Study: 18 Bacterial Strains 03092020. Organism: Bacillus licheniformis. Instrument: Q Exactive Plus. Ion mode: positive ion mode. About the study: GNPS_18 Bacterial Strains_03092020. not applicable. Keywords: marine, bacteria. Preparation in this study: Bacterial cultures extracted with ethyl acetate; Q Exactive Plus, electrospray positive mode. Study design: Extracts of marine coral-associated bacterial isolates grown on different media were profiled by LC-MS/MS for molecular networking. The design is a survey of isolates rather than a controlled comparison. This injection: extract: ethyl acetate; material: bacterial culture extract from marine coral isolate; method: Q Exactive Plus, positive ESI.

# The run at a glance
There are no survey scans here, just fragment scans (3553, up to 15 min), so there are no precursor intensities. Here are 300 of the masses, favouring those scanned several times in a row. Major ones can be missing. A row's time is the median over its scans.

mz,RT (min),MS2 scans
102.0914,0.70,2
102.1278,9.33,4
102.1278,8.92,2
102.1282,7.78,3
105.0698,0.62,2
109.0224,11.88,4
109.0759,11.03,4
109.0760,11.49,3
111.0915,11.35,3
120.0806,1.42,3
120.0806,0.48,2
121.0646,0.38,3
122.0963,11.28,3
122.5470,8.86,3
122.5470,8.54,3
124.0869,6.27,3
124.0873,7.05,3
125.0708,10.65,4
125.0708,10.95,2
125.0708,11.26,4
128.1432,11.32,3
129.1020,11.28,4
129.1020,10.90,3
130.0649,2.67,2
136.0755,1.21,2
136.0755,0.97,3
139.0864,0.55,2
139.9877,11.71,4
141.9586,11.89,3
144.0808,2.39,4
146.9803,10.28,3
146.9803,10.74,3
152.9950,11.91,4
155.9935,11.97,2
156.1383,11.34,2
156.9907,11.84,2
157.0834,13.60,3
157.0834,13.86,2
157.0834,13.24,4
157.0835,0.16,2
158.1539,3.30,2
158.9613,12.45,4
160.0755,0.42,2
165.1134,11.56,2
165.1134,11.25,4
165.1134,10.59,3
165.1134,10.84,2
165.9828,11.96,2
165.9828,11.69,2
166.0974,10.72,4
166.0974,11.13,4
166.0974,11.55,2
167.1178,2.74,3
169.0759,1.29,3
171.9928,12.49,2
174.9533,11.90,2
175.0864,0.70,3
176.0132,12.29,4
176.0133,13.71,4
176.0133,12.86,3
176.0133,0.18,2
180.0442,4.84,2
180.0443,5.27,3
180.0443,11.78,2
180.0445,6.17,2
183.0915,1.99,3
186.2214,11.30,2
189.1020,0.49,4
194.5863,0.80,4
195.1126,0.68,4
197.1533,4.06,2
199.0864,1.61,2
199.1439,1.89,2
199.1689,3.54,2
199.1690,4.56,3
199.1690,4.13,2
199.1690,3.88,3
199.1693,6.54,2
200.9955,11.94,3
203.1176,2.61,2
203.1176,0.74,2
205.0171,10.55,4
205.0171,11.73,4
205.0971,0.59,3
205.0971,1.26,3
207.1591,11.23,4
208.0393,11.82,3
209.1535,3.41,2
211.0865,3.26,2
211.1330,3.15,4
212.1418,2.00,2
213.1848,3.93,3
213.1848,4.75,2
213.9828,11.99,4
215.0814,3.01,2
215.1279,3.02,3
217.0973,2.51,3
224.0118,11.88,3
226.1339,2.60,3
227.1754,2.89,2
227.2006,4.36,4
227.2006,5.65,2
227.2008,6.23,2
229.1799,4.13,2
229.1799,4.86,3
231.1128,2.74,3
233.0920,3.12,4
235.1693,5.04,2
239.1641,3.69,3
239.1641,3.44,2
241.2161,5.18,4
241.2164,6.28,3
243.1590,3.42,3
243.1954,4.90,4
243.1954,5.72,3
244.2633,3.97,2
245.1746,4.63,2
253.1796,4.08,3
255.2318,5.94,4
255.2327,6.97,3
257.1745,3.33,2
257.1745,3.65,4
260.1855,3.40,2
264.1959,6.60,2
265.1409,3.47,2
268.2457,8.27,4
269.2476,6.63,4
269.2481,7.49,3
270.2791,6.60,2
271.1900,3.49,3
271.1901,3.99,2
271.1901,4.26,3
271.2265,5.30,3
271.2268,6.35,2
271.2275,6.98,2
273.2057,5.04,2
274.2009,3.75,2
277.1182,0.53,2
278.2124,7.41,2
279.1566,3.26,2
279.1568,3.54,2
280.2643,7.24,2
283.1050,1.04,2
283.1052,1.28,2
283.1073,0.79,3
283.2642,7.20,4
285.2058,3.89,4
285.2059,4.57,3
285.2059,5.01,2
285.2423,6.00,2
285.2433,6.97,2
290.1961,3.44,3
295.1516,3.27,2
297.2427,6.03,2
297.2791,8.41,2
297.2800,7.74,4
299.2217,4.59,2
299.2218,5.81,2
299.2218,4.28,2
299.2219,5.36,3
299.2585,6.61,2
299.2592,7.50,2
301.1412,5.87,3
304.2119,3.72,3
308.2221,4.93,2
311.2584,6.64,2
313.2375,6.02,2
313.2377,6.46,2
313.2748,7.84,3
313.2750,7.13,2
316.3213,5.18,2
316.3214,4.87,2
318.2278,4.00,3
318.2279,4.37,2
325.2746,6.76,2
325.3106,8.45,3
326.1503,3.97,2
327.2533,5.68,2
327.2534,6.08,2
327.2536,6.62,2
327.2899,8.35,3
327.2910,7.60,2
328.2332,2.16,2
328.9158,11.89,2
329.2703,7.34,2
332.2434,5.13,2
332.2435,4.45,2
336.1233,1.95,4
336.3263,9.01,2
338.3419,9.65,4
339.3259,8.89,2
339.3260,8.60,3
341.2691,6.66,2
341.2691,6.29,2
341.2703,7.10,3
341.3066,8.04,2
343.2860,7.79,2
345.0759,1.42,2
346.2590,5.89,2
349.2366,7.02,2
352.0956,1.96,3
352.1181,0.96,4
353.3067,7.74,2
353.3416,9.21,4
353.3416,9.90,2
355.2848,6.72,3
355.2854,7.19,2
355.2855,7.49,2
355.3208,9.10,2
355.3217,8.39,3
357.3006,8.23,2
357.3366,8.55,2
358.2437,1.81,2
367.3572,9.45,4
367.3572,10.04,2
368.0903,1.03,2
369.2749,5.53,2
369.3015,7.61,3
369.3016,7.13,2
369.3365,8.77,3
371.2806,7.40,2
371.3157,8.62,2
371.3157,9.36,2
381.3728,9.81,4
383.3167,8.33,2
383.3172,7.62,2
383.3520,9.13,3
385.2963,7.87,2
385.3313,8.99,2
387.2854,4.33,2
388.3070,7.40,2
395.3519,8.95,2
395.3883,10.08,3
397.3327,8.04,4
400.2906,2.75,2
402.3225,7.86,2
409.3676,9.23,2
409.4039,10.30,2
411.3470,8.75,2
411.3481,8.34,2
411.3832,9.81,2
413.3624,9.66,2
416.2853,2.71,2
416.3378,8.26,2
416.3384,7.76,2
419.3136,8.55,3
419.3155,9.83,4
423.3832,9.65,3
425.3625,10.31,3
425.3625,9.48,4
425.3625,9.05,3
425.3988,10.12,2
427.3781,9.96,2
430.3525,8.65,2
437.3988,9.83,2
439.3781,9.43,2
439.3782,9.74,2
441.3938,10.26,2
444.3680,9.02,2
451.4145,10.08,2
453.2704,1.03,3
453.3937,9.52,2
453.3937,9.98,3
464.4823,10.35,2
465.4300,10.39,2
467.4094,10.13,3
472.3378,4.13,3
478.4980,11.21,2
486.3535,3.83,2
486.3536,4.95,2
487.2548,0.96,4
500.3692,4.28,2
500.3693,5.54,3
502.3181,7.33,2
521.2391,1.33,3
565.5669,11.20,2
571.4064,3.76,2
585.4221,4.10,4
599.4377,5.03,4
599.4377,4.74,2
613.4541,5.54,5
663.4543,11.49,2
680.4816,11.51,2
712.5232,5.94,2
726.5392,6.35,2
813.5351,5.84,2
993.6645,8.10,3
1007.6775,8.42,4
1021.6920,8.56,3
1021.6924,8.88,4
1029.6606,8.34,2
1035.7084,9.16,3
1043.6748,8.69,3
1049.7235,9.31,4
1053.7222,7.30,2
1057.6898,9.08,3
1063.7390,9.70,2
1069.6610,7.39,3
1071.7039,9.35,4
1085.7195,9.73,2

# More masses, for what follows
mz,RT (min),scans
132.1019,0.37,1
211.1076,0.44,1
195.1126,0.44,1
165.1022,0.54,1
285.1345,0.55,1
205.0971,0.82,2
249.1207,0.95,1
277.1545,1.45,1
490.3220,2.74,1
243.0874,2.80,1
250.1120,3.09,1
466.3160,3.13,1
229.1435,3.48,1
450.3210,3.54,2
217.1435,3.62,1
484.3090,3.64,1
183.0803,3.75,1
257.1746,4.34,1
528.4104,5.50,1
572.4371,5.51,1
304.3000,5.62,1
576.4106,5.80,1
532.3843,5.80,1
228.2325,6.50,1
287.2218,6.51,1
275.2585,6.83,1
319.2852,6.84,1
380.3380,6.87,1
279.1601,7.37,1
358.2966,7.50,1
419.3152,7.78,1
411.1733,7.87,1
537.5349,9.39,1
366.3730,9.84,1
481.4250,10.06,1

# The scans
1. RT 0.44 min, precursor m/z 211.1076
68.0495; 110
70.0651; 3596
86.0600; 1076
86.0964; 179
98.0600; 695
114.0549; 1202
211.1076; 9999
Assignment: [M+H]+ of C10H14N2O3; a weak lead is Cyclic-Pro-hyp, O=C1C2CC(O)CN2C(=O)C2CCCN12 or something close to it. Estimated probability 0.60. Class: Carboxylic acids and derivatives.
Assigned peaks: 211.1076 = C10H15N2O3+ precursor; 114.0549 = C5H8NO2+; 98.0600 = C5H8NO+; 86.0964 = C5H12N+; 86.0600 = C4H8NO+; 70.0651 = C4H8N+

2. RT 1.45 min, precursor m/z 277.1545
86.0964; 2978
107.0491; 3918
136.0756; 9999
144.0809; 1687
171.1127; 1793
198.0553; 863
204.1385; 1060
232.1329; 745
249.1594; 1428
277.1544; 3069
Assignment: Neutral formula C15H20N2O3 ([M+H]+); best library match Cyclo(Tyr-Leu), SMILES CC(C)CC1NC(=O)C(Cc2ccc(O)cc2)NC1=O. A positional isomer or stereoisomer could give the same spectrum. (Organic acids and derivatives / Carboxylic acids and derivatives).
Assigned peaks: 277.1544 = C15H21N2O3+ precursor; 249.1594 = C14H21N2O2+; 232.1329 = C14H18NO2+; 204.1385 = C13H18NO+; 171.1127 = C8H15N2O2+; 136.0756 = C8H10NO+; 107.0491 = C7H7O+; 86.0964 = C5H12N+

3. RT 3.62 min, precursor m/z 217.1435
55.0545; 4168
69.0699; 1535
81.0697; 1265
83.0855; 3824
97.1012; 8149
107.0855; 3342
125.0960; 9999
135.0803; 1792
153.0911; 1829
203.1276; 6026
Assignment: [M+H]+ of C11H20O4; best candidate, uncertain: Dimethyl azelate, COC(=O)CCCCCCCC(=O)OC. Estimated probability 0.69. Class: Fatty Acyls.
Ranked candidates for C11H20O4 [M+H]+: Dimethyl azelate, COC(=O)CCCCCCCC(=O)OC, p=0.69; 10-Methoxy-10-oxodecanoic acid, COC(=O)CCCCCCCCC(=O)O, p=0.04; something else, p=0.27
Assigned peaks: 203.1276 = C10H19O4+; 153.0911 = C9H13O2+; 135.0803 = C9H11O+; 125.0960 = C8H13O+; 107.0855 = C8H11+; 97.1012 = C7H13+; 83.0855 = C6H11+; 81.0697 = C6H9+; 69.0699 = C5H9+; 55.0545 = C4H7+

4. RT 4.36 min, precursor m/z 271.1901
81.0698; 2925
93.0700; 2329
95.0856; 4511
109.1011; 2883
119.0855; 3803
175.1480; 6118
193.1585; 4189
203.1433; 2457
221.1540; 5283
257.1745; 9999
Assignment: Tentatively the lipid FA 14:2;O2 methyl ester (C15H26O4, [M+H]+). Estimated probability 0.54.
Assigned peaks: 257.1745 = C14H25O4+; 221.1540 = C14H21O2+; 203.1433 = C14H19O+; 193.1585 = C13H21O+; 175.1480 = C13H19+; 119.0855 = C9H11+; 109.1011 = C8H13+; 95.0856 = C7H11+; 93.0700 = C7H9+; 81.0698 = C6H9+

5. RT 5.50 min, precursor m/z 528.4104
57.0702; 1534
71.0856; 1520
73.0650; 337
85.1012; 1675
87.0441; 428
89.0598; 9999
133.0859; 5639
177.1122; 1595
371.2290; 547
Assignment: Likely CCCCCCCCCCOCCOCCOCCOCCOCCOCCOCCOCCO or a close isomer (C26H54O9, [M+NH4]+). Estimated probability 0.71. Class: Organooxygen compounds.
Assigned peaks: 371.2290 = C16H35O9+; 177.1122 = C8H17O4+; 133.0859 = C6H13O3+; 89.0598 = C4H9O2+; 87.0441 = C4H7O2+; 85.1012 = C6H13+; 71.0856 = C5H11+; 57.0702 = C4H9+

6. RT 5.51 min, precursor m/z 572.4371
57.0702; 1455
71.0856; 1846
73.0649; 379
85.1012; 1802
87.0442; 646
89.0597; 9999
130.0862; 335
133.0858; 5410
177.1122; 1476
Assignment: [M+NH4]+ of C28H58O10; a weak lead is CCCCCCCCCCOCCOCCOCCOCCOCCOCCOCCOCCOCCO or something close to it. Estimated probability 0.54. Class: Organooxygen compounds.
Assigned peaks: 177.1122 = C8H17O4+; 133.0858 = C6H13O3+; 89.0597 = C4H9O2+; 87.0442 = C4H7O2+; 85.1012 = C6H13+; 71.0856 = C5H11+; 57.0702 = C4H9+

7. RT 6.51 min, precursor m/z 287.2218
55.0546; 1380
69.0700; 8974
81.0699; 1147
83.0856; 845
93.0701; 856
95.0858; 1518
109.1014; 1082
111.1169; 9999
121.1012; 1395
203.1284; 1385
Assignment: [M+H]+ of C16H30O4, probably 2,2,4-Trimethyl-1,3-pentadienol diisobutyrate, CC(C)C(=O)OCC(C)(C)C(OC(=O)C(C)C)C(C)C. Estimated probability 0.80.
Ranked candidates for C16H30O4 [M+H]+: 2,2,4-Trimethyl-1,3-pentadienol diisobutyrate, CC(C)C(=O)OCC(C)(C)C(OC(=O)C(C)C)C(C)C, p=0.80; something else, p=0.20
Assigned peaks: 203.1284 = C10H19O4+; 121.1012 = C9H13+; 111.1169 = C8H15+; 109.1014 = C8H13+; 95.0858 = C7H11+; 93.0701 = C7H9+; 83.0856 = C6H11+; 81.0699 = C6H9+; 69.0700 = C5H9+; 55.0546 = C4H7+

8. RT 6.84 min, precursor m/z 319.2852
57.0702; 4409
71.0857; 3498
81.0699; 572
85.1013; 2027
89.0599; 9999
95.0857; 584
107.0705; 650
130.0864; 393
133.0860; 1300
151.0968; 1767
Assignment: [M+H]+ of Triethylene Glycol Monododecyl Ether (C18H38O4); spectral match. OCCOCCOCCOCCCCCCCCCCCC The spectrum does not place double bonds or branches.
Assigned peaks: 151.0968 = C6H15O4+; 107.0705 = C4H11O3+; 85.1013 = C6H13+; 71.0857 = C5H11+; 57.0702 = C4H9+

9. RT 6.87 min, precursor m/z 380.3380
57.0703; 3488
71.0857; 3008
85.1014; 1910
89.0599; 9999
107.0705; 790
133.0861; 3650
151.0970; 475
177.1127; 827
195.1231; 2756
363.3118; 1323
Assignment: Likely 3,6,9,12-Tetraoxatetracosan-1-ol, CCCCCCCCCCCCOCCOCCOCCOCCO or a close isomer (C20H42O5, [M+NH4]+). Estimated probability 0.80. Class: Organooxygen compounds.
Assigned peaks: 363.3118 = C20H43O5+; 195.1231 = C8H19O5+; 151.0970 = C6H15O4+; 107.0705 = C4H11O3+; 85.1014 = C6H13+; 71.0857 = C5H11+; 57.0703 = C4H9+

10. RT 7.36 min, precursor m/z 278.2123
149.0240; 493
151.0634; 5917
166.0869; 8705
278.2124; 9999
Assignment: [M+H]+, C17H27NO2, CCCCC(CC)COC(=O)c1ccc(N(C)C)cc1, 2-Ethylhexyl 4-(dimethylamino)benzoate [level 2] Ambiguous: Terbucarb (CNC(=O)Oc1c(C(C)(C)C)cc(C)cc1C(C)(C)C) fits too. Class: Benzene and substituted derivatives.
Assigned peaks: 278.2124 = C17H28NO2+ precursor; 166.0869 = C9H12NO2+; 151.0634 = C8H9NO2+•

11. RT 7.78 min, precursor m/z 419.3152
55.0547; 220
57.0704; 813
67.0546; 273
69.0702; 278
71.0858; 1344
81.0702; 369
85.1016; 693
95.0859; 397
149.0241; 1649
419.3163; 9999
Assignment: [M+H]+ of C26H42O4; a weak lead is Diisononyl phthalate, CC(C)CCCCCCOC(=O)c1ccccc1C(=O)OCCCCCCC(C)C or something close to it. Estimated probability 0.69. Class: Benzene and substituted derivatives.
Ranked candidates for C26H42O4 [M+H]+: Diisononyl phthalate, CC(C)CCCCCCOC(=O)c1ccccc1C(=O)OCCCCCCC(C)C, p=0.33; Dinonyl phthalate, CCCCCCCCCOC(=O)c1ccccc1C(=O)OCCCCCCCCC, p=0.05; Bis(3,5,5-trimethylhexyl) phthalate, CC(CCOC(=O)c1ccccc1C(=O)OCCC(C)CC(C)(C)C)CC(C)(C)C, p=0.05; Maxacalcitol, C=C1C(=CC=C2CCCC3(C)C2CCC3C(C)OCCC(C)(C)O)CC(O)CC1O, p=0.04; something else, p=0.53
Assigned peaks: 419.3163 = C26H43O4+ precursor; 149.0241 = C8H5O3+; 95.0859 = C7H11+; 85.1016 = C6H13+; 81.0702 = C6H9+; 71.0858 = C5H11+; 69.0702 = C5H9+; 67.0546 = C5H7+; 57.0704 = C4H9+; 55.0547 = C4H7+

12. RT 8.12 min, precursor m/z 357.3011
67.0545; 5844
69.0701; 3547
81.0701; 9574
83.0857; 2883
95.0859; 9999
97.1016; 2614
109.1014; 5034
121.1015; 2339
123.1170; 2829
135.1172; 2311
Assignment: Lipid MG 18:1 (C21H40O4, [M+H]+); chains and positions are not fixed. Estimated probability 0.95.
Assigned peaks: 135.1172 = C10H15+; 123.1170 = C9H15+; 121.1015 = C9H13+; 109.1014 = C8H13+; 97.1016 = C7H13+; 95.0859 = C7H11+; 83.0857 = C6H11+; 81.0701 = C6H9+; 69.0701 = C5H9+; 67.0545 = C5H7+

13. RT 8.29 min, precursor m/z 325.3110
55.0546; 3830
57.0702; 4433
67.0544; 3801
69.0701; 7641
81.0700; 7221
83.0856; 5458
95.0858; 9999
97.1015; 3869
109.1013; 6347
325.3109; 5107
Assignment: Likely the lipid FA 21:1 (C21H40O2, [M+H]+). Estimated probability 0.81.
Assigned peaks: 325.3109 = C21H41O2+ precursor; 109.1013 = C8H13+; 97.1015 = C7H13+; 95.0858 = C7H11+; 83.0856 = C6H11+; 81.0700 = C6H9+; 69.0701 = C5H9+; 67.0544 = C5H7+; 57.0702 = C4H9+; 55.0546 = C4H7+

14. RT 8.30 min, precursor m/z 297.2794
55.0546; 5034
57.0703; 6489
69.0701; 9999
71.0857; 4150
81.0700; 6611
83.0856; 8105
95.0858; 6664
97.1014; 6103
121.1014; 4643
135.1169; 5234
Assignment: Tentatively the lipid FA 18:1 methyl ester (C19H36O2, [M+H]+). Estimated probability 0.65.
Assigned peaks: 135.1169 = C10H15+; 121.1014 = C9H13+; 97.1014 = C7H13+; 95.0858 = C7H11+; 83.0856 = C6H11+; 81.0700 = C6H9+; 71.0857 = C5H11+; 69.0701 = C5H9+; 57.0703 = C4H9+; 55.0546 = C4H7+

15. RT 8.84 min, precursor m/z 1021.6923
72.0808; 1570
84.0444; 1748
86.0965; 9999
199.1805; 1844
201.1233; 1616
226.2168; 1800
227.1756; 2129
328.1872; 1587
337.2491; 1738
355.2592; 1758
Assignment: [M+H]+ of C52H92N8O12; a weak lead is CCCCCCCCCCCC1CC(=O)NC(CCC(N)=O)C(=O)NC(CC(C)C)C(=O)NC(CC(C)C)C(=O)NC(C(C)C)C(=O)NC(CC(=O)O)C(=O)NC(CC(C)C)C(=O)NC(CC(C)C)C(=O)O1 or something close to it. Estimated probability 0.53. Class: Peptidomimetics.
Assigned peaks: 337.2491 = C19H33N2O3+; 227.1756 = C12H23N2O2+; 226.2168 = C14H28NO+; 201.1233 = C9H17N2O3+; 199.1805 = C11H23N2O+; 86.0965 = C5H12N+; 84.0444 = C4H6NO+; 72.0808 = C4H10N+

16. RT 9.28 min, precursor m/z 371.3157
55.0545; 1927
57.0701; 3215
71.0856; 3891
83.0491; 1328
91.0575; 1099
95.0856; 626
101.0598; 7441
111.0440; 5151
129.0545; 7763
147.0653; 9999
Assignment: [M+H]+ of C22H42O4. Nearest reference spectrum Di(2-ethylhexyl) adipate, C(C)CCC(CC)COC(=O)CCCCC(=O)OCC(CC)CCCC; the fit is partial, so an isomer is as likely. (Fatty Acyls).
Assigned peaks: 147.0653 = C6H11O4+; 129.0545 = C6H9O3+; 111.0440 = C6H7O2+; 101.0598 = C5H9O2+; 83.0491 = C5H7O+; 71.0856 = C5H11+; 57.0701 = C4H9+; 55.0545 = C4H7+

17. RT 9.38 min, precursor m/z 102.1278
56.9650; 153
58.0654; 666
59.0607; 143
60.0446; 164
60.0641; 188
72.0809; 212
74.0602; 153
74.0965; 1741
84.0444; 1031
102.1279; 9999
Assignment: [M+H]+ of C6H15N, probably Triethylamine, CCN(CC)CC. Estimated probability 0.80. Class: Organonitrogen compounds.
Ranked candidates for C6H15N [M+H]+: Triethylamine, CCN(CC)CC, p=0.80; something else, p=0.20
Assigned peaks: 102.1279 = C6H16N+ precursor; 74.0965 = C4H12N+; 72.0809 = C4H10N+; 58.0654 = C3H8N+

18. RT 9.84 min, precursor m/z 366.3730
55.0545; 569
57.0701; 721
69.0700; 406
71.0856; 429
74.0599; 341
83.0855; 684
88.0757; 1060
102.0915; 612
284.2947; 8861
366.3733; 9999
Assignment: Likely N-cyclohexyloctadecanamide, CCCCCCCCCCCCCCCCCC(=O)NC1CCCCC1 or a close isomer (C24H47NO, [M+H]+). Estimated probability 0.71.
Assigned peaks: 366.3733 = C24H48NO+ precursor; 284.2947 = C18H38NO+; 102.0915 = C5H12NO+; 88.0757 = C4H10NO+; 83.0855 = C6H11+; 71.0856 = C5H11+; 69.0700 = C5H9+; 57.0701 = C4H9+; 55.0545 = C4H7+

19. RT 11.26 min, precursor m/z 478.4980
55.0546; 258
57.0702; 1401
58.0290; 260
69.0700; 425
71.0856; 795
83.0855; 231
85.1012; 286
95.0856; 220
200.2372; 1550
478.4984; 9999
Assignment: [M+H]+ of C32H63NO; a weak lead is N-[(Z)-octadec-9-enyl]tetradecanamide, CCCCCCCCC=CCCCCCCCCNC(=O)CCCCCCCCCCCCC or something close to it. Estimated probability 0.52. Class: Fatty Acyls.
Assigned peaks: 478.4984 = C32H64NO+ precursor; 200.2372 = C13H30N+; 95.0856 = C7H11+; 85.1012 = C6H13+; 83.0855 = C6H11+; 71.0856 = C5H11+; 69.0700 = C5H9+; 58.0290 = C2H4NO+; 57.0702 = C4H9+; 55.0546 = C4H7+

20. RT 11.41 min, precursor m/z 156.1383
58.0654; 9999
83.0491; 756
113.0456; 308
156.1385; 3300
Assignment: [M+H]+ of C9H17NO, probably Triacetonamine, CC1(C)CC(=O)CC(C)(C)N1. Estimated probability 0.85. Class: Piperidines.
Ranked candidates for C9H17NO [M+H]+: Triacetonamine, CC1(C)CC(=O)CC(C)(C)N1, p=0.85; something else, p=0.15
Assigned peaks: 156.1385 = C9H18NO+ precursor; 83.0491 = C5H7O+; 58.0654 = C3H8N+

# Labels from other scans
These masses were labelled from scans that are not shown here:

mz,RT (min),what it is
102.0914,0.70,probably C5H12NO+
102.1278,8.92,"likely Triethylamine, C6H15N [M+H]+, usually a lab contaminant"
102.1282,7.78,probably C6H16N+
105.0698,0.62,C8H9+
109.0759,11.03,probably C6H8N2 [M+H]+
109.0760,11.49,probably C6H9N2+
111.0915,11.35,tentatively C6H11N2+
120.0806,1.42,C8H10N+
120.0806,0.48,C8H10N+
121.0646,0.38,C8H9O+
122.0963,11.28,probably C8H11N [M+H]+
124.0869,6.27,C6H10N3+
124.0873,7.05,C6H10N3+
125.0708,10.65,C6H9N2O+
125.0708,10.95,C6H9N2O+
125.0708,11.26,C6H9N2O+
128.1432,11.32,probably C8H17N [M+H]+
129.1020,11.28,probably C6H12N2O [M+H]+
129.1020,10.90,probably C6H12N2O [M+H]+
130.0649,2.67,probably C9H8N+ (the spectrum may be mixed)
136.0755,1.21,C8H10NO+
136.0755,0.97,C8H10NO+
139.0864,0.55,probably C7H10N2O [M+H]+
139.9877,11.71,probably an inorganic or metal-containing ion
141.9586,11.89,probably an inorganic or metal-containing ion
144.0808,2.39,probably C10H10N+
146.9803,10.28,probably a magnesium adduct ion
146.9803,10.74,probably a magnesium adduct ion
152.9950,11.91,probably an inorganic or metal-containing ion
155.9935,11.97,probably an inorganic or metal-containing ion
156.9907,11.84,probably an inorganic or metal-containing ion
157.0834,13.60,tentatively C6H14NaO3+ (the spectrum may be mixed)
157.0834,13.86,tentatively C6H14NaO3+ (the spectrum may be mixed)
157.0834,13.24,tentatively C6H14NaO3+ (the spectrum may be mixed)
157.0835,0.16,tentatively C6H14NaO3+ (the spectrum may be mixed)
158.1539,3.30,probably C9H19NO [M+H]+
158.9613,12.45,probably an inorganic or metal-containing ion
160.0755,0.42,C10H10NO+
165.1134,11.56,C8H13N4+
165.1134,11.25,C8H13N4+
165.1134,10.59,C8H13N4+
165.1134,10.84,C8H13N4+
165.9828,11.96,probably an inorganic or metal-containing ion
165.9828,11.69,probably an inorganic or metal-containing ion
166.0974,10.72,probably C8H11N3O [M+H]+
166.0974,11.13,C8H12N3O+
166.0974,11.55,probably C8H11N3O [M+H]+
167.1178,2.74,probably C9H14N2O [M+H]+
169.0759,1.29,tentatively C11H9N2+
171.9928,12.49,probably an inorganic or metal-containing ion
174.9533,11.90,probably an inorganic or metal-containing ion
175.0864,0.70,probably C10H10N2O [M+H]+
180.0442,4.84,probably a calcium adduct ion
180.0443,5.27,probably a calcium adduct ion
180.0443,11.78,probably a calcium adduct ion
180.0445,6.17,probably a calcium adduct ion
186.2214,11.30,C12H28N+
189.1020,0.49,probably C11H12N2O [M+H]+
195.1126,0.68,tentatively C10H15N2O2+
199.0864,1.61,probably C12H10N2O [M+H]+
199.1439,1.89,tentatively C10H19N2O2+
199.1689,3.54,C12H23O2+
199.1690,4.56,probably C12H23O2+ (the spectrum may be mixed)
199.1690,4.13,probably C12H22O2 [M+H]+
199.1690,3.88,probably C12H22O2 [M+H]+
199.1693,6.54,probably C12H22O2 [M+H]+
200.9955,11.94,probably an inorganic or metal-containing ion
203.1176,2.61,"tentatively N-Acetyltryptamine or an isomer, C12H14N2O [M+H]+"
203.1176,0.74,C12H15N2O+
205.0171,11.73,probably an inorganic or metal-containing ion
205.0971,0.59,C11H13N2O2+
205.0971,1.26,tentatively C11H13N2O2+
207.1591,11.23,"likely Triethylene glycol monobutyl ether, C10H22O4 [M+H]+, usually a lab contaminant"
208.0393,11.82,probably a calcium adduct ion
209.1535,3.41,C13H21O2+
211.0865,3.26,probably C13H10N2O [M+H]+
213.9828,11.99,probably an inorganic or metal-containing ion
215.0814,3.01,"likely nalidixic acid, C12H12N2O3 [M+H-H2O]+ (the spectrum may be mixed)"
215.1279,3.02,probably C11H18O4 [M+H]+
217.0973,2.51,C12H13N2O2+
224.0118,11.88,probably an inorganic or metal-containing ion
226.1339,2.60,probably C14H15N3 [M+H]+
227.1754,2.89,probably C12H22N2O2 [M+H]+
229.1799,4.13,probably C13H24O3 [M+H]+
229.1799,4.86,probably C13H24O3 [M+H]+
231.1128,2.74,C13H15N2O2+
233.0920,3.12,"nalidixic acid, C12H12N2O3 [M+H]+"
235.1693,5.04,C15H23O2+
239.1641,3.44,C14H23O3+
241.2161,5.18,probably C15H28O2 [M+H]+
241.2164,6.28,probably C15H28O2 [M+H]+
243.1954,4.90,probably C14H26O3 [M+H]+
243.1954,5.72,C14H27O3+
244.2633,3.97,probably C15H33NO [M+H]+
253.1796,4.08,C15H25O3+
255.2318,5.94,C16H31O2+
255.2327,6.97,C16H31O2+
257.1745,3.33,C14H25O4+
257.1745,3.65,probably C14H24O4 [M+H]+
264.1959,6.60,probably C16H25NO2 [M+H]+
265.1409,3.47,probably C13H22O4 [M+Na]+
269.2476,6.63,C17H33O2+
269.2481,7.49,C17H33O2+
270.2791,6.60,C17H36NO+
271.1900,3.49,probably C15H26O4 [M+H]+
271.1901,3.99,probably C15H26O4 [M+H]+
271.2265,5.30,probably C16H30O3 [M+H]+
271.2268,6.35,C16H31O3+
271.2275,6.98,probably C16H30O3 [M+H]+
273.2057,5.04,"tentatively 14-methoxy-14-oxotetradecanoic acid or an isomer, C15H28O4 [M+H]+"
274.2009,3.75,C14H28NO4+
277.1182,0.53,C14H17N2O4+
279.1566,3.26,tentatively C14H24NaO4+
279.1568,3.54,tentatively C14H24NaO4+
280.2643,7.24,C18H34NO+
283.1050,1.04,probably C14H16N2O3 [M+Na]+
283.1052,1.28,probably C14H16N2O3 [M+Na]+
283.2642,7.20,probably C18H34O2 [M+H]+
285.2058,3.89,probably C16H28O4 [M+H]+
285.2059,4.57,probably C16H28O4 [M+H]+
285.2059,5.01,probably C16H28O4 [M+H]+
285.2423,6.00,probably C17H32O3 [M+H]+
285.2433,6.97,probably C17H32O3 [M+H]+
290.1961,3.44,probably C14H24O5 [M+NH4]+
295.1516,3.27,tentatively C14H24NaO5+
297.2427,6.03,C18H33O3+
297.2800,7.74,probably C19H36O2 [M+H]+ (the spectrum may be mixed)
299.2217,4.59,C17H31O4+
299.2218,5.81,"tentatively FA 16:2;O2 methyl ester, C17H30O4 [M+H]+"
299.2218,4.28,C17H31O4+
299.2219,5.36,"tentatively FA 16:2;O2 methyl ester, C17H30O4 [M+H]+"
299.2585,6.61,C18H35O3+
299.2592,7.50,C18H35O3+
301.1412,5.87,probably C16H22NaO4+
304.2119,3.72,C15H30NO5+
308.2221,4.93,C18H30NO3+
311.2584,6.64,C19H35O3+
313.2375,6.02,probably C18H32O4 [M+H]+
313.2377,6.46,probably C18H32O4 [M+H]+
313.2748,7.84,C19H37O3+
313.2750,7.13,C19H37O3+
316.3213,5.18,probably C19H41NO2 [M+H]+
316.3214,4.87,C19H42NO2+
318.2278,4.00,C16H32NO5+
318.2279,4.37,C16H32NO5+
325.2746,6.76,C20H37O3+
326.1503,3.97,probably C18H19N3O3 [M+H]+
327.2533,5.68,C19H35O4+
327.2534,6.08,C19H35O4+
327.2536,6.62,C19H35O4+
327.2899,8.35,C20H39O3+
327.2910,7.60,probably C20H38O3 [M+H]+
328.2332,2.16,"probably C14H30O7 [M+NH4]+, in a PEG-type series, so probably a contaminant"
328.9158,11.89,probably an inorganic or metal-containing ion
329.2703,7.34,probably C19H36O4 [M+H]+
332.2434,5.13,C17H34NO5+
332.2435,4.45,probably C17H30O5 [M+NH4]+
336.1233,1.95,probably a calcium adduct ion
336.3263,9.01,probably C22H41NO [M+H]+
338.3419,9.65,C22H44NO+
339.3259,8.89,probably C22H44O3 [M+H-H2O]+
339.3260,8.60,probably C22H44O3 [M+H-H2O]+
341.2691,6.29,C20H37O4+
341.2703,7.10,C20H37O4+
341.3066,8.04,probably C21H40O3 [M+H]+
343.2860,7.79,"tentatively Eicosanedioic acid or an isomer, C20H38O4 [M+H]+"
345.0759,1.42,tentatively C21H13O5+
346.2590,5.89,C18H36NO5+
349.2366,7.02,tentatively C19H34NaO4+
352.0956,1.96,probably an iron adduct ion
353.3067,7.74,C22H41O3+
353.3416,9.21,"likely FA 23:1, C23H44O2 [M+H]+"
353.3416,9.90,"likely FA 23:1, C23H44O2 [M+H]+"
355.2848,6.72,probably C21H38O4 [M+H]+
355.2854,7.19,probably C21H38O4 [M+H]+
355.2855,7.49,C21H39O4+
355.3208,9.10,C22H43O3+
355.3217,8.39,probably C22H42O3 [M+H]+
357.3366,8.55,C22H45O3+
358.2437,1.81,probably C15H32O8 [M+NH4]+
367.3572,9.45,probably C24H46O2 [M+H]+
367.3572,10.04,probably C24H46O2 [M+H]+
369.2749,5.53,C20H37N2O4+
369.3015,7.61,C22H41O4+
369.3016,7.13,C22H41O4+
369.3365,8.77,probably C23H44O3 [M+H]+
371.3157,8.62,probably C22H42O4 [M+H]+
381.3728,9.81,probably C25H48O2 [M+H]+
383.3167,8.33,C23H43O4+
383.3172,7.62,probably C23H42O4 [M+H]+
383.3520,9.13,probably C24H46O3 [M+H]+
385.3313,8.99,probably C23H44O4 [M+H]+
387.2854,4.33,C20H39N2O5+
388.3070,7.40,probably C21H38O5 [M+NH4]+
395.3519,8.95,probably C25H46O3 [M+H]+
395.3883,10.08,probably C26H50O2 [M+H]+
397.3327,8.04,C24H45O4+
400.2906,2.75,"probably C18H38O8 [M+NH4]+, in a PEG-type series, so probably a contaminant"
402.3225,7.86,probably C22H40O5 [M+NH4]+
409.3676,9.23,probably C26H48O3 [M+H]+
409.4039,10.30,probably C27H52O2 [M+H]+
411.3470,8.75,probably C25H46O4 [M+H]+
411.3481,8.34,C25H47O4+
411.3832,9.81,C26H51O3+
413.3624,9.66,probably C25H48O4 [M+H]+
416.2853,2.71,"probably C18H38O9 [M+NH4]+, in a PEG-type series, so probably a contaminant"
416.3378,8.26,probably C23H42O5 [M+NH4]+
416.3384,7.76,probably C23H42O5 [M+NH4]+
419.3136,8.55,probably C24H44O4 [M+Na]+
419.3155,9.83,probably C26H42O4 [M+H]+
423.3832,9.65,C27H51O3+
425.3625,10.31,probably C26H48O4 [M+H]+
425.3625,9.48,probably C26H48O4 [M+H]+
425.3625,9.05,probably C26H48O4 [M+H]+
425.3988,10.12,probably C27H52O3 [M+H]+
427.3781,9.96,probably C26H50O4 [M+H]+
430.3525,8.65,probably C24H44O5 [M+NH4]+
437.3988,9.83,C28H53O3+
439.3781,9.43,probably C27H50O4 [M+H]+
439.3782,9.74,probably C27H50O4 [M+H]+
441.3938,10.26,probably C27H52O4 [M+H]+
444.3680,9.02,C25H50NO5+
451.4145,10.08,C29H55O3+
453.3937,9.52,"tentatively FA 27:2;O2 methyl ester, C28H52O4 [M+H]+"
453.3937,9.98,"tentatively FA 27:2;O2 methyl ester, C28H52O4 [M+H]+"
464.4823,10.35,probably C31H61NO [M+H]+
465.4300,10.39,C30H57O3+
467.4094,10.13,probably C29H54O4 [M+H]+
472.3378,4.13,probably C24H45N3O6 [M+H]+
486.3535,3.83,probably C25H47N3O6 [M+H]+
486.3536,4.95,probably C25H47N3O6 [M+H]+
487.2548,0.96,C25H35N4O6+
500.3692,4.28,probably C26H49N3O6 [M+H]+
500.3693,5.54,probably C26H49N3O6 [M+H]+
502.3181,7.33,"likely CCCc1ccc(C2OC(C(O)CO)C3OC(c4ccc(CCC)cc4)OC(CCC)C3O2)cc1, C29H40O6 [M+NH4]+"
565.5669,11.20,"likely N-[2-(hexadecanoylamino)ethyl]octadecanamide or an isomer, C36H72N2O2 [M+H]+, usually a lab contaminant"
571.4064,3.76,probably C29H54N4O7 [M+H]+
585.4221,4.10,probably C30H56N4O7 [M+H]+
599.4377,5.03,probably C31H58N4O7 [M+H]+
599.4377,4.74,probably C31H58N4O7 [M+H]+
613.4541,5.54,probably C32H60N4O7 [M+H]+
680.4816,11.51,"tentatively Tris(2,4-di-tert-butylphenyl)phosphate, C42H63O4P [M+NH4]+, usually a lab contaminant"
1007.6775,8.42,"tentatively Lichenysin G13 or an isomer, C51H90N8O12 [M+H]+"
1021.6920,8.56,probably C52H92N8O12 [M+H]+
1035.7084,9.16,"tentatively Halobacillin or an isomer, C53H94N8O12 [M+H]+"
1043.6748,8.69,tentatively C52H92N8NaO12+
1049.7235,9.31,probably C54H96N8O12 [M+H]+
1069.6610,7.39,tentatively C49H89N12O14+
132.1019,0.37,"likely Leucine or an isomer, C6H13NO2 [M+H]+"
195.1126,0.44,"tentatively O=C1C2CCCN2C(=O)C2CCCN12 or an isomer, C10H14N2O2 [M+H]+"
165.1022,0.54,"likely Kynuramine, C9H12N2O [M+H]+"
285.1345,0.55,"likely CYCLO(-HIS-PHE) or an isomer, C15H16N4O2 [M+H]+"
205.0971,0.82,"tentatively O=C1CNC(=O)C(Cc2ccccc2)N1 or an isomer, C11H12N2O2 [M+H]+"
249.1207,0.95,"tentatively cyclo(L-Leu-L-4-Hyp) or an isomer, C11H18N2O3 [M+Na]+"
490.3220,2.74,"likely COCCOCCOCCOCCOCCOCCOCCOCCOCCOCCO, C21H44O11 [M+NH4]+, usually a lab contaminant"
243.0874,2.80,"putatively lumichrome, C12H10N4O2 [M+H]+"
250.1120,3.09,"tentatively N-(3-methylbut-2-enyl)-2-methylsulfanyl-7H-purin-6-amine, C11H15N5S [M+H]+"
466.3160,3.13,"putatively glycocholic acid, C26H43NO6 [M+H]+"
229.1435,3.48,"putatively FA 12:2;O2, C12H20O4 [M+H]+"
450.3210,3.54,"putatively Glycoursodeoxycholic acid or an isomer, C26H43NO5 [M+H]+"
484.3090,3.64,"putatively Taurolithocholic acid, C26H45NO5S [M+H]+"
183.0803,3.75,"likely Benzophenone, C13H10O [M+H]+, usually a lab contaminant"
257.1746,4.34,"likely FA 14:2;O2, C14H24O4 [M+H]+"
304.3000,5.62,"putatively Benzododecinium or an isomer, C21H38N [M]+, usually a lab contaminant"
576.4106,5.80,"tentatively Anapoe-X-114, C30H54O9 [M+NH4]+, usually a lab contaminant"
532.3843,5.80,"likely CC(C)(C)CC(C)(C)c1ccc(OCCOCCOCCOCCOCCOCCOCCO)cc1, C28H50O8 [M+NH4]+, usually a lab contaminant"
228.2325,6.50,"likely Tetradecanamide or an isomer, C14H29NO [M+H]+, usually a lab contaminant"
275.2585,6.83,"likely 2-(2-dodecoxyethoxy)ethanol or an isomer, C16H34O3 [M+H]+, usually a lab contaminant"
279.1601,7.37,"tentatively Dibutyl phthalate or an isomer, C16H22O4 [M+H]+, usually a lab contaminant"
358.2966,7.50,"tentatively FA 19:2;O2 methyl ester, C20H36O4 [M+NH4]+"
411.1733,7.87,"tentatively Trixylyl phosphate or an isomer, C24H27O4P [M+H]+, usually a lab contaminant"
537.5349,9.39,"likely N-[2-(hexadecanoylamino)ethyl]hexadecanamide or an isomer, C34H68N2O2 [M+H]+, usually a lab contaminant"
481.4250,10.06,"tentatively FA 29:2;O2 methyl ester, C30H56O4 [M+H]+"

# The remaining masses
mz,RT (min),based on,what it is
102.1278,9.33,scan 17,"likely Triethylamine, C6H15N [M+H]+, usually a lab contaminant"
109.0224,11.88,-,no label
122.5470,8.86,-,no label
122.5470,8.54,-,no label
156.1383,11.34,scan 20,"likely Triacetonamine, C9H17NO [M+H]+, usually a lab contaminant"
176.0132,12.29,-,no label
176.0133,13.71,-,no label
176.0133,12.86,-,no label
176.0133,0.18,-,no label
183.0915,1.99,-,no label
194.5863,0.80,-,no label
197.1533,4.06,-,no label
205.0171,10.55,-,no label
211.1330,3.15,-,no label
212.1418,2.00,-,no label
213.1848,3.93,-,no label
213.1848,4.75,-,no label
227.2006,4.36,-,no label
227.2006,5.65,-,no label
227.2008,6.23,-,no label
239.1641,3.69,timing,probably [M+H-H2O]+ of the molecule that gives 257.1745 (C14H24O4)
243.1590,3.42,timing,probably [M+H]+ of the molecule that gives 265.1409 (C13H22O4)
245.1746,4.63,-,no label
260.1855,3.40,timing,probably [M+NH4]+ of the molecule that gives 265.1409 (C13H22O4)
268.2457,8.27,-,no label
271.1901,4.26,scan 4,"tentatively FA 14:2;O2 methyl ester, C15H26O4 [M+H]+"
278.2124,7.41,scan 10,"putatively 2-Ethylhexyl 4-(dimethylamino)benzoate or an isomer, C17H27NO2 [M+H]+"
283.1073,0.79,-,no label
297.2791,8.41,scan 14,"tentatively FA 18:1 methyl ester, C19H36O2 [M+H]+"
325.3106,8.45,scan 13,"likely FA 21:1, C21H40O2 [M+H]+"
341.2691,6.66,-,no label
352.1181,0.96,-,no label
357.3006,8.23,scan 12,"MG 18:1, C21H40O4 [M+H]+"
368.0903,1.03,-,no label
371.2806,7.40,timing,probably [M+H]+ of the molecule that gives 388.3070 (C21H38O5)
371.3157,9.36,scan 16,"tentatively Di(2-ethylhexyl) adipate or an isomer, C22H42O4 [M+H]+, usually a lab contaminant"
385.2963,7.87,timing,probably [M+H]+ of the molecule that gives 402.3225 (C22H40O5)
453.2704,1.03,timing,probably [2M+H]+ of the molecule that gives 249.1207 (tentatively cyclo(L-Leu-L-4-Hyp) or an isomer)
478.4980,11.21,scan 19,"tentatively N-[(Z)-octadec-9-enyl]tetradecanamide or an isomer, C32H63NO [M+H]+"
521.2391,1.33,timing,probably [2M+H]+ of the molecule that gives 283.1052 (C14H16N2O3)
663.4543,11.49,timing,"probably [M+H]+ of the molecule that gives 680.4816 (tentatively Tris(2,4-di-tert-butylphenyl)phosphate), usually a lab contaminant"
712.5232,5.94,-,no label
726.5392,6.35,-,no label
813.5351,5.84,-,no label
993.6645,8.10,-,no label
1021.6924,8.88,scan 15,"tentatively CCCCCCCCCCCC1CC(=O)NC(CCC(N)=O)C(=O)NC(CC(C)C)C(=O)NC(CC(C)C)C(=O)NC(C(C)C)C(=O)NC(CC(=O)O)C(=O)NC(CC(C)C)C(=O)NC(CC(C)C)C(=O)O1 or an isomer, C52H92N8O12 [M+H]+"
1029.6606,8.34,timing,probably [M+Na]+ of the molecule that gives 1007.6775 (tentatively Lichenysin G13 or an isomer)
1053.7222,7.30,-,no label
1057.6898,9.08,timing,probably [M+Na]+ of the molecule that gives 1035.7084 (tentatively Halobacillin or an isomer)
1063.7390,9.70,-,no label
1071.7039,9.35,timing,probably [M+Na]+ of the molecule that gives 1049.7235 (C54H96N8O12)
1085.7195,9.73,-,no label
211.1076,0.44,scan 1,"tentatively Cyclic-Pro-hyp or an isomer, C10H14N2O3 [M+H]+"
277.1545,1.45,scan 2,"putatively Cyclo(Tyr-Leu) or an isomer, C15H20N2O3 [M+H]+"
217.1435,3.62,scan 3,"tentatively Dimethyl azelate, C11H20O4 [M+H]+"
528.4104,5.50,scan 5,"likely CCCCCCCCCCOCCOCCOCCOCCOCCOCCOCCOCCO or an isomer, C26H54O9 [M+NH4]+, usually a lab contaminant"
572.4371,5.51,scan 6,"tentatively CCCCCCCCCCOCCOCCOCCOCCOCCOCCOCCOCCOCCO or an isomer, C28H58O10 [M+NH4]+, usually a lab contaminant"
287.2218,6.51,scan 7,"likely 2,2,4-Trimethyl-1,3-pentadienol diisobutyrate, C16H30O4 [M+H]+, usually a lab contaminant"
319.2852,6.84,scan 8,"putatively Triethylene Glycol Monododecyl Ether or an isomer, C18H38O4 [M+H]+, usually a lab contaminant"
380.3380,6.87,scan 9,"likely 3,6,9,12-Tetraoxatetracosan-1-ol or an isomer, C20H42O5 [M+NH4]+, usually a lab contaminant"
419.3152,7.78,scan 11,"tentatively Diisononyl phthalate or an isomer, C26H42O4 [M+H]+, usually a lab contaminant"
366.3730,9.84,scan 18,"likely N-cyclohexyloctadecanamide or an isomer, C24H47NO [M+H]+, usually a lab contaminant"

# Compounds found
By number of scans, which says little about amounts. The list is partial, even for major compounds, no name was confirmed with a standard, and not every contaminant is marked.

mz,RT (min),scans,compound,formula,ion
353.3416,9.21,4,likely FA 23:1,C23H44O2,[M+H]+
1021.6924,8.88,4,tentatively CCCCCCCCCCCC1CC(=O)NC(CCC(N)=O)C(=O)NC(CC(C)C)C(=O)NC(CC(C)C)C(=O)NC(C(C)C)C(=O)NC(CC(=O)O)C(=O)NC(CC(C)C)C(=O)NC(CC(C)C)C(=O)O1 or an isomer,C52H92N8O12,[M+H]+
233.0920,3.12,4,nalidixic acid,C12H12N2O3,[M+H]+
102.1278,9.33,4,"likely Triethylamine, usually a lab contaminant",C6H15N,[M+H]+
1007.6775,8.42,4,tentatively Lichenysin G13 or an isomer,C51H90N8O12,[M+H]+
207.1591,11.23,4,"likely Triethylene glycol monobutyl ether, usually a lab contaminant",C10H22O4,[M+H]+
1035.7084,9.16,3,tentatively Halobacillin or an isomer,C53H94N8O12,[M+H]+
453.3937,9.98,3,tentatively FA 27:2;O2 methyl ester,C28H52O4,[M+H]+
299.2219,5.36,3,tentatively FA 16:2;O2 methyl ester,C17H30O4,[M+H]+
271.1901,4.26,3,tentatively FA 14:2;O2 methyl ester,C15H26O4,[M+H]+
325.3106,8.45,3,likely FA 21:1,C21H40O2,[M+H]+
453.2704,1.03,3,tentatively cyclo(L-Leu-L-4-Hyp) or an isomer,C11H18N2O3,probably [2M+H]+
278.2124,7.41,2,putatively 2-Ethylhexyl 4-(dimethylamino)benzoate or an isomer,C17H27NO2,[M+H]+
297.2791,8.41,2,tentatively FA 18:1 methyl ester,C19H36O2,[M+H]+
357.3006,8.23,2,MG 18:1,C21H40O4,[M+H]+
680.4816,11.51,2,"tentatively Tris(2,4-di-tert-butylphenyl)phosphate, usually a lab contaminant",C42H63O4P,[M+NH4]+
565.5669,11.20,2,"likely N-[2-(hexadecanoylamino)ethyl]octadecanamide or an isomer, usually a lab contaminant",C36H72N2O2,[M+H]+
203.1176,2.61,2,tentatively N-Acetyltryptamine or an isomer,C12H14N2O,[M+H]+
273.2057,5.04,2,tentatively 14-methoxy-14-oxotetradecanoic acid or an isomer,C15H28O4,[M+H]+
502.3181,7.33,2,likely CCCc1ccc(C2OC(C(O)CO)C3OC(c4ccc(CCC)cc4)OC(CCC)C3O2)cc1,C29H40O6,[M+NH4]+
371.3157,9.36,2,"tentatively Di(2-ethylhexyl) adipate or an isomer, usually a lab contaminant",C22H42O4,[M+H]+
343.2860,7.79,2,tentatively Eicosanedioic acid or an isomer,C20H38O4,[M+H]+
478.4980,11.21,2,tentatively N-[(Z)-octadec-9-enyl]tetradecanamide or an isomer,C32H63NO,[M+H]+
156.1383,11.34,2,"likely Triacetonamine, usually a lab contaminant",C9H17NO,[M+H]+
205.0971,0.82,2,tentatively O=C1CNC(=O)C(Cc2ccccc2)N1 or an isomer,C11H12N2O2,[M+H]+
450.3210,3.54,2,putatively Glycoursodeoxycholic acid or an isomer,C26H43NO5,[M+H]+
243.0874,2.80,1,putatively lumichrome,C12H10N4O2,[M+H]+
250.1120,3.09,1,tentatively N-(3-methylbut-2-enyl)-2-methylsulfanyl-7H-purin-6-amine,C11H15N5S,[M+H]+
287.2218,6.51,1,"likely 2,2,4-Trimethyl-1,3-pentadienol diisobutyrate, usually a lab contaminant",C16H30O4,[M+H]+
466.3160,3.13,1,putatively glycocholic acid,C26H43NO6,[M+H]+
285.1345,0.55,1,likely CYCLO(-HIS-PHE) or an isomer,C15H16N4O2,[M+H]+
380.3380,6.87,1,"likely 3,6,9,12-Tetraoxatetracosan-1-ol or an isomer, usually a lab contaminant",C20H42O5,[M+NH4]+
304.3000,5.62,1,"putatively Benzododecinium or an isomer, usually a lab contaminant",C21H38N,[M]+
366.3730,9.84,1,"likely N-cyclohexyloctadecanamide or an isomer, usually a lab contaminant",C24H47NO,[M+H]+
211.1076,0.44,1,tentatively Cyclic-Pro-hyp or an isomer,C10H14N2O3,[M+H]+
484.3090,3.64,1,putatively Taurolithocholic acid,C26H45NO5S,[M+H]+
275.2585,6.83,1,"likely 2-(2-dodecoxyethoxy)ethanol or an isomer, usually a lab contaminant",C16H34O3,[M+H]+
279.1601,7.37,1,"tentatively Dibutyl phthalate or an isomer, usually a lab contaminant",C16H22O4,[M+H]+
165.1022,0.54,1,likely Kynuramine,C9H12N2O,[M+H]+
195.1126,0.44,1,tentatively O=C1C2CCCN2C(=O)C2CCCN12 or an isomer,C10H14N2O2,[M+H]+
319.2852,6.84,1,"putatively Triethylene Glycol Monododecyl Ether or an isomer, usually a lab contaminant",C18H38O4,[M+H]+
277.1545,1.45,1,putatively Cyclo(Tyr-Leu) or an isomer,C15H20N2O3,[M+H]+
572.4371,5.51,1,"tentatively CCCCCCCCCCOCCOCCOCCOCCOCCOCCOCCOCCOCCO or an isomer, usually a lab contaminant",C28H58O10,[M+NH4]+
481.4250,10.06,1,tentatively FA 29:2;O2 methyl ester,C30H56O4,[M+H]+
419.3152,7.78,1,"tentatively Diisononyl phthalate or an isomer, usually a lab contaminant",C26H42O4,[M+H]+
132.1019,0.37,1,likely Leucine or an isomer,C6H13NO2,[M+H]+
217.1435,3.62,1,tentatively Dimethyl azelate,C11H20O4,[M+H]+
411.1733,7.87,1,"tentatively Trixylyl phosphate or an isomer, usually a lab contaminant",C24H27O4P,[M+H]+
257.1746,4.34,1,likely FA 14:2;O2,C14H24O4,[M+H]+
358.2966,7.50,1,tentatively FA 19:2;O2 methyl ester,C20H36O4,[M+NH4]+
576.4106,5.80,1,"tentatively Anapoe-X-114, usually a lab contaminant",C30H54O9,[M+NH4]+
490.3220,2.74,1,"likely COCCOCCOCCOCCOCCOCCOCCOCCOCCOCCO, usually a lab contaminant",C21H44O11,[M+NH4]+
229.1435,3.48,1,putatively FA 12:2;O2,C12H20O4,[M+H]+
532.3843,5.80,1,"likely CC(C)(C)CC(C)(C)c1ccc(OCCOCCOCCOCCOCCOCCOCCO)cc1, usually a lab contaminant",C28H50O8,[M+NH4]+
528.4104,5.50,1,"likely CCCCCCCCCCOCCOCCOCCOCCOCCOCCOCCOCCO or an isomer, usually a lab contaminant",C26H54O9,[M+NH4]+
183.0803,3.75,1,"likely Benzophenone, usually a lab contaminant",C13H10O,[M+H]+
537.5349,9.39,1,"likely N-[2-(hexadecanoylamino)ethyl]hexadecanamide or an isomer, usually a lab contaminant",C34H68N2O2,[M+H]+
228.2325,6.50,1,"likely Tetradecanamide or an isomer, usually a lab contaminant",C14H29NO,[M+H]+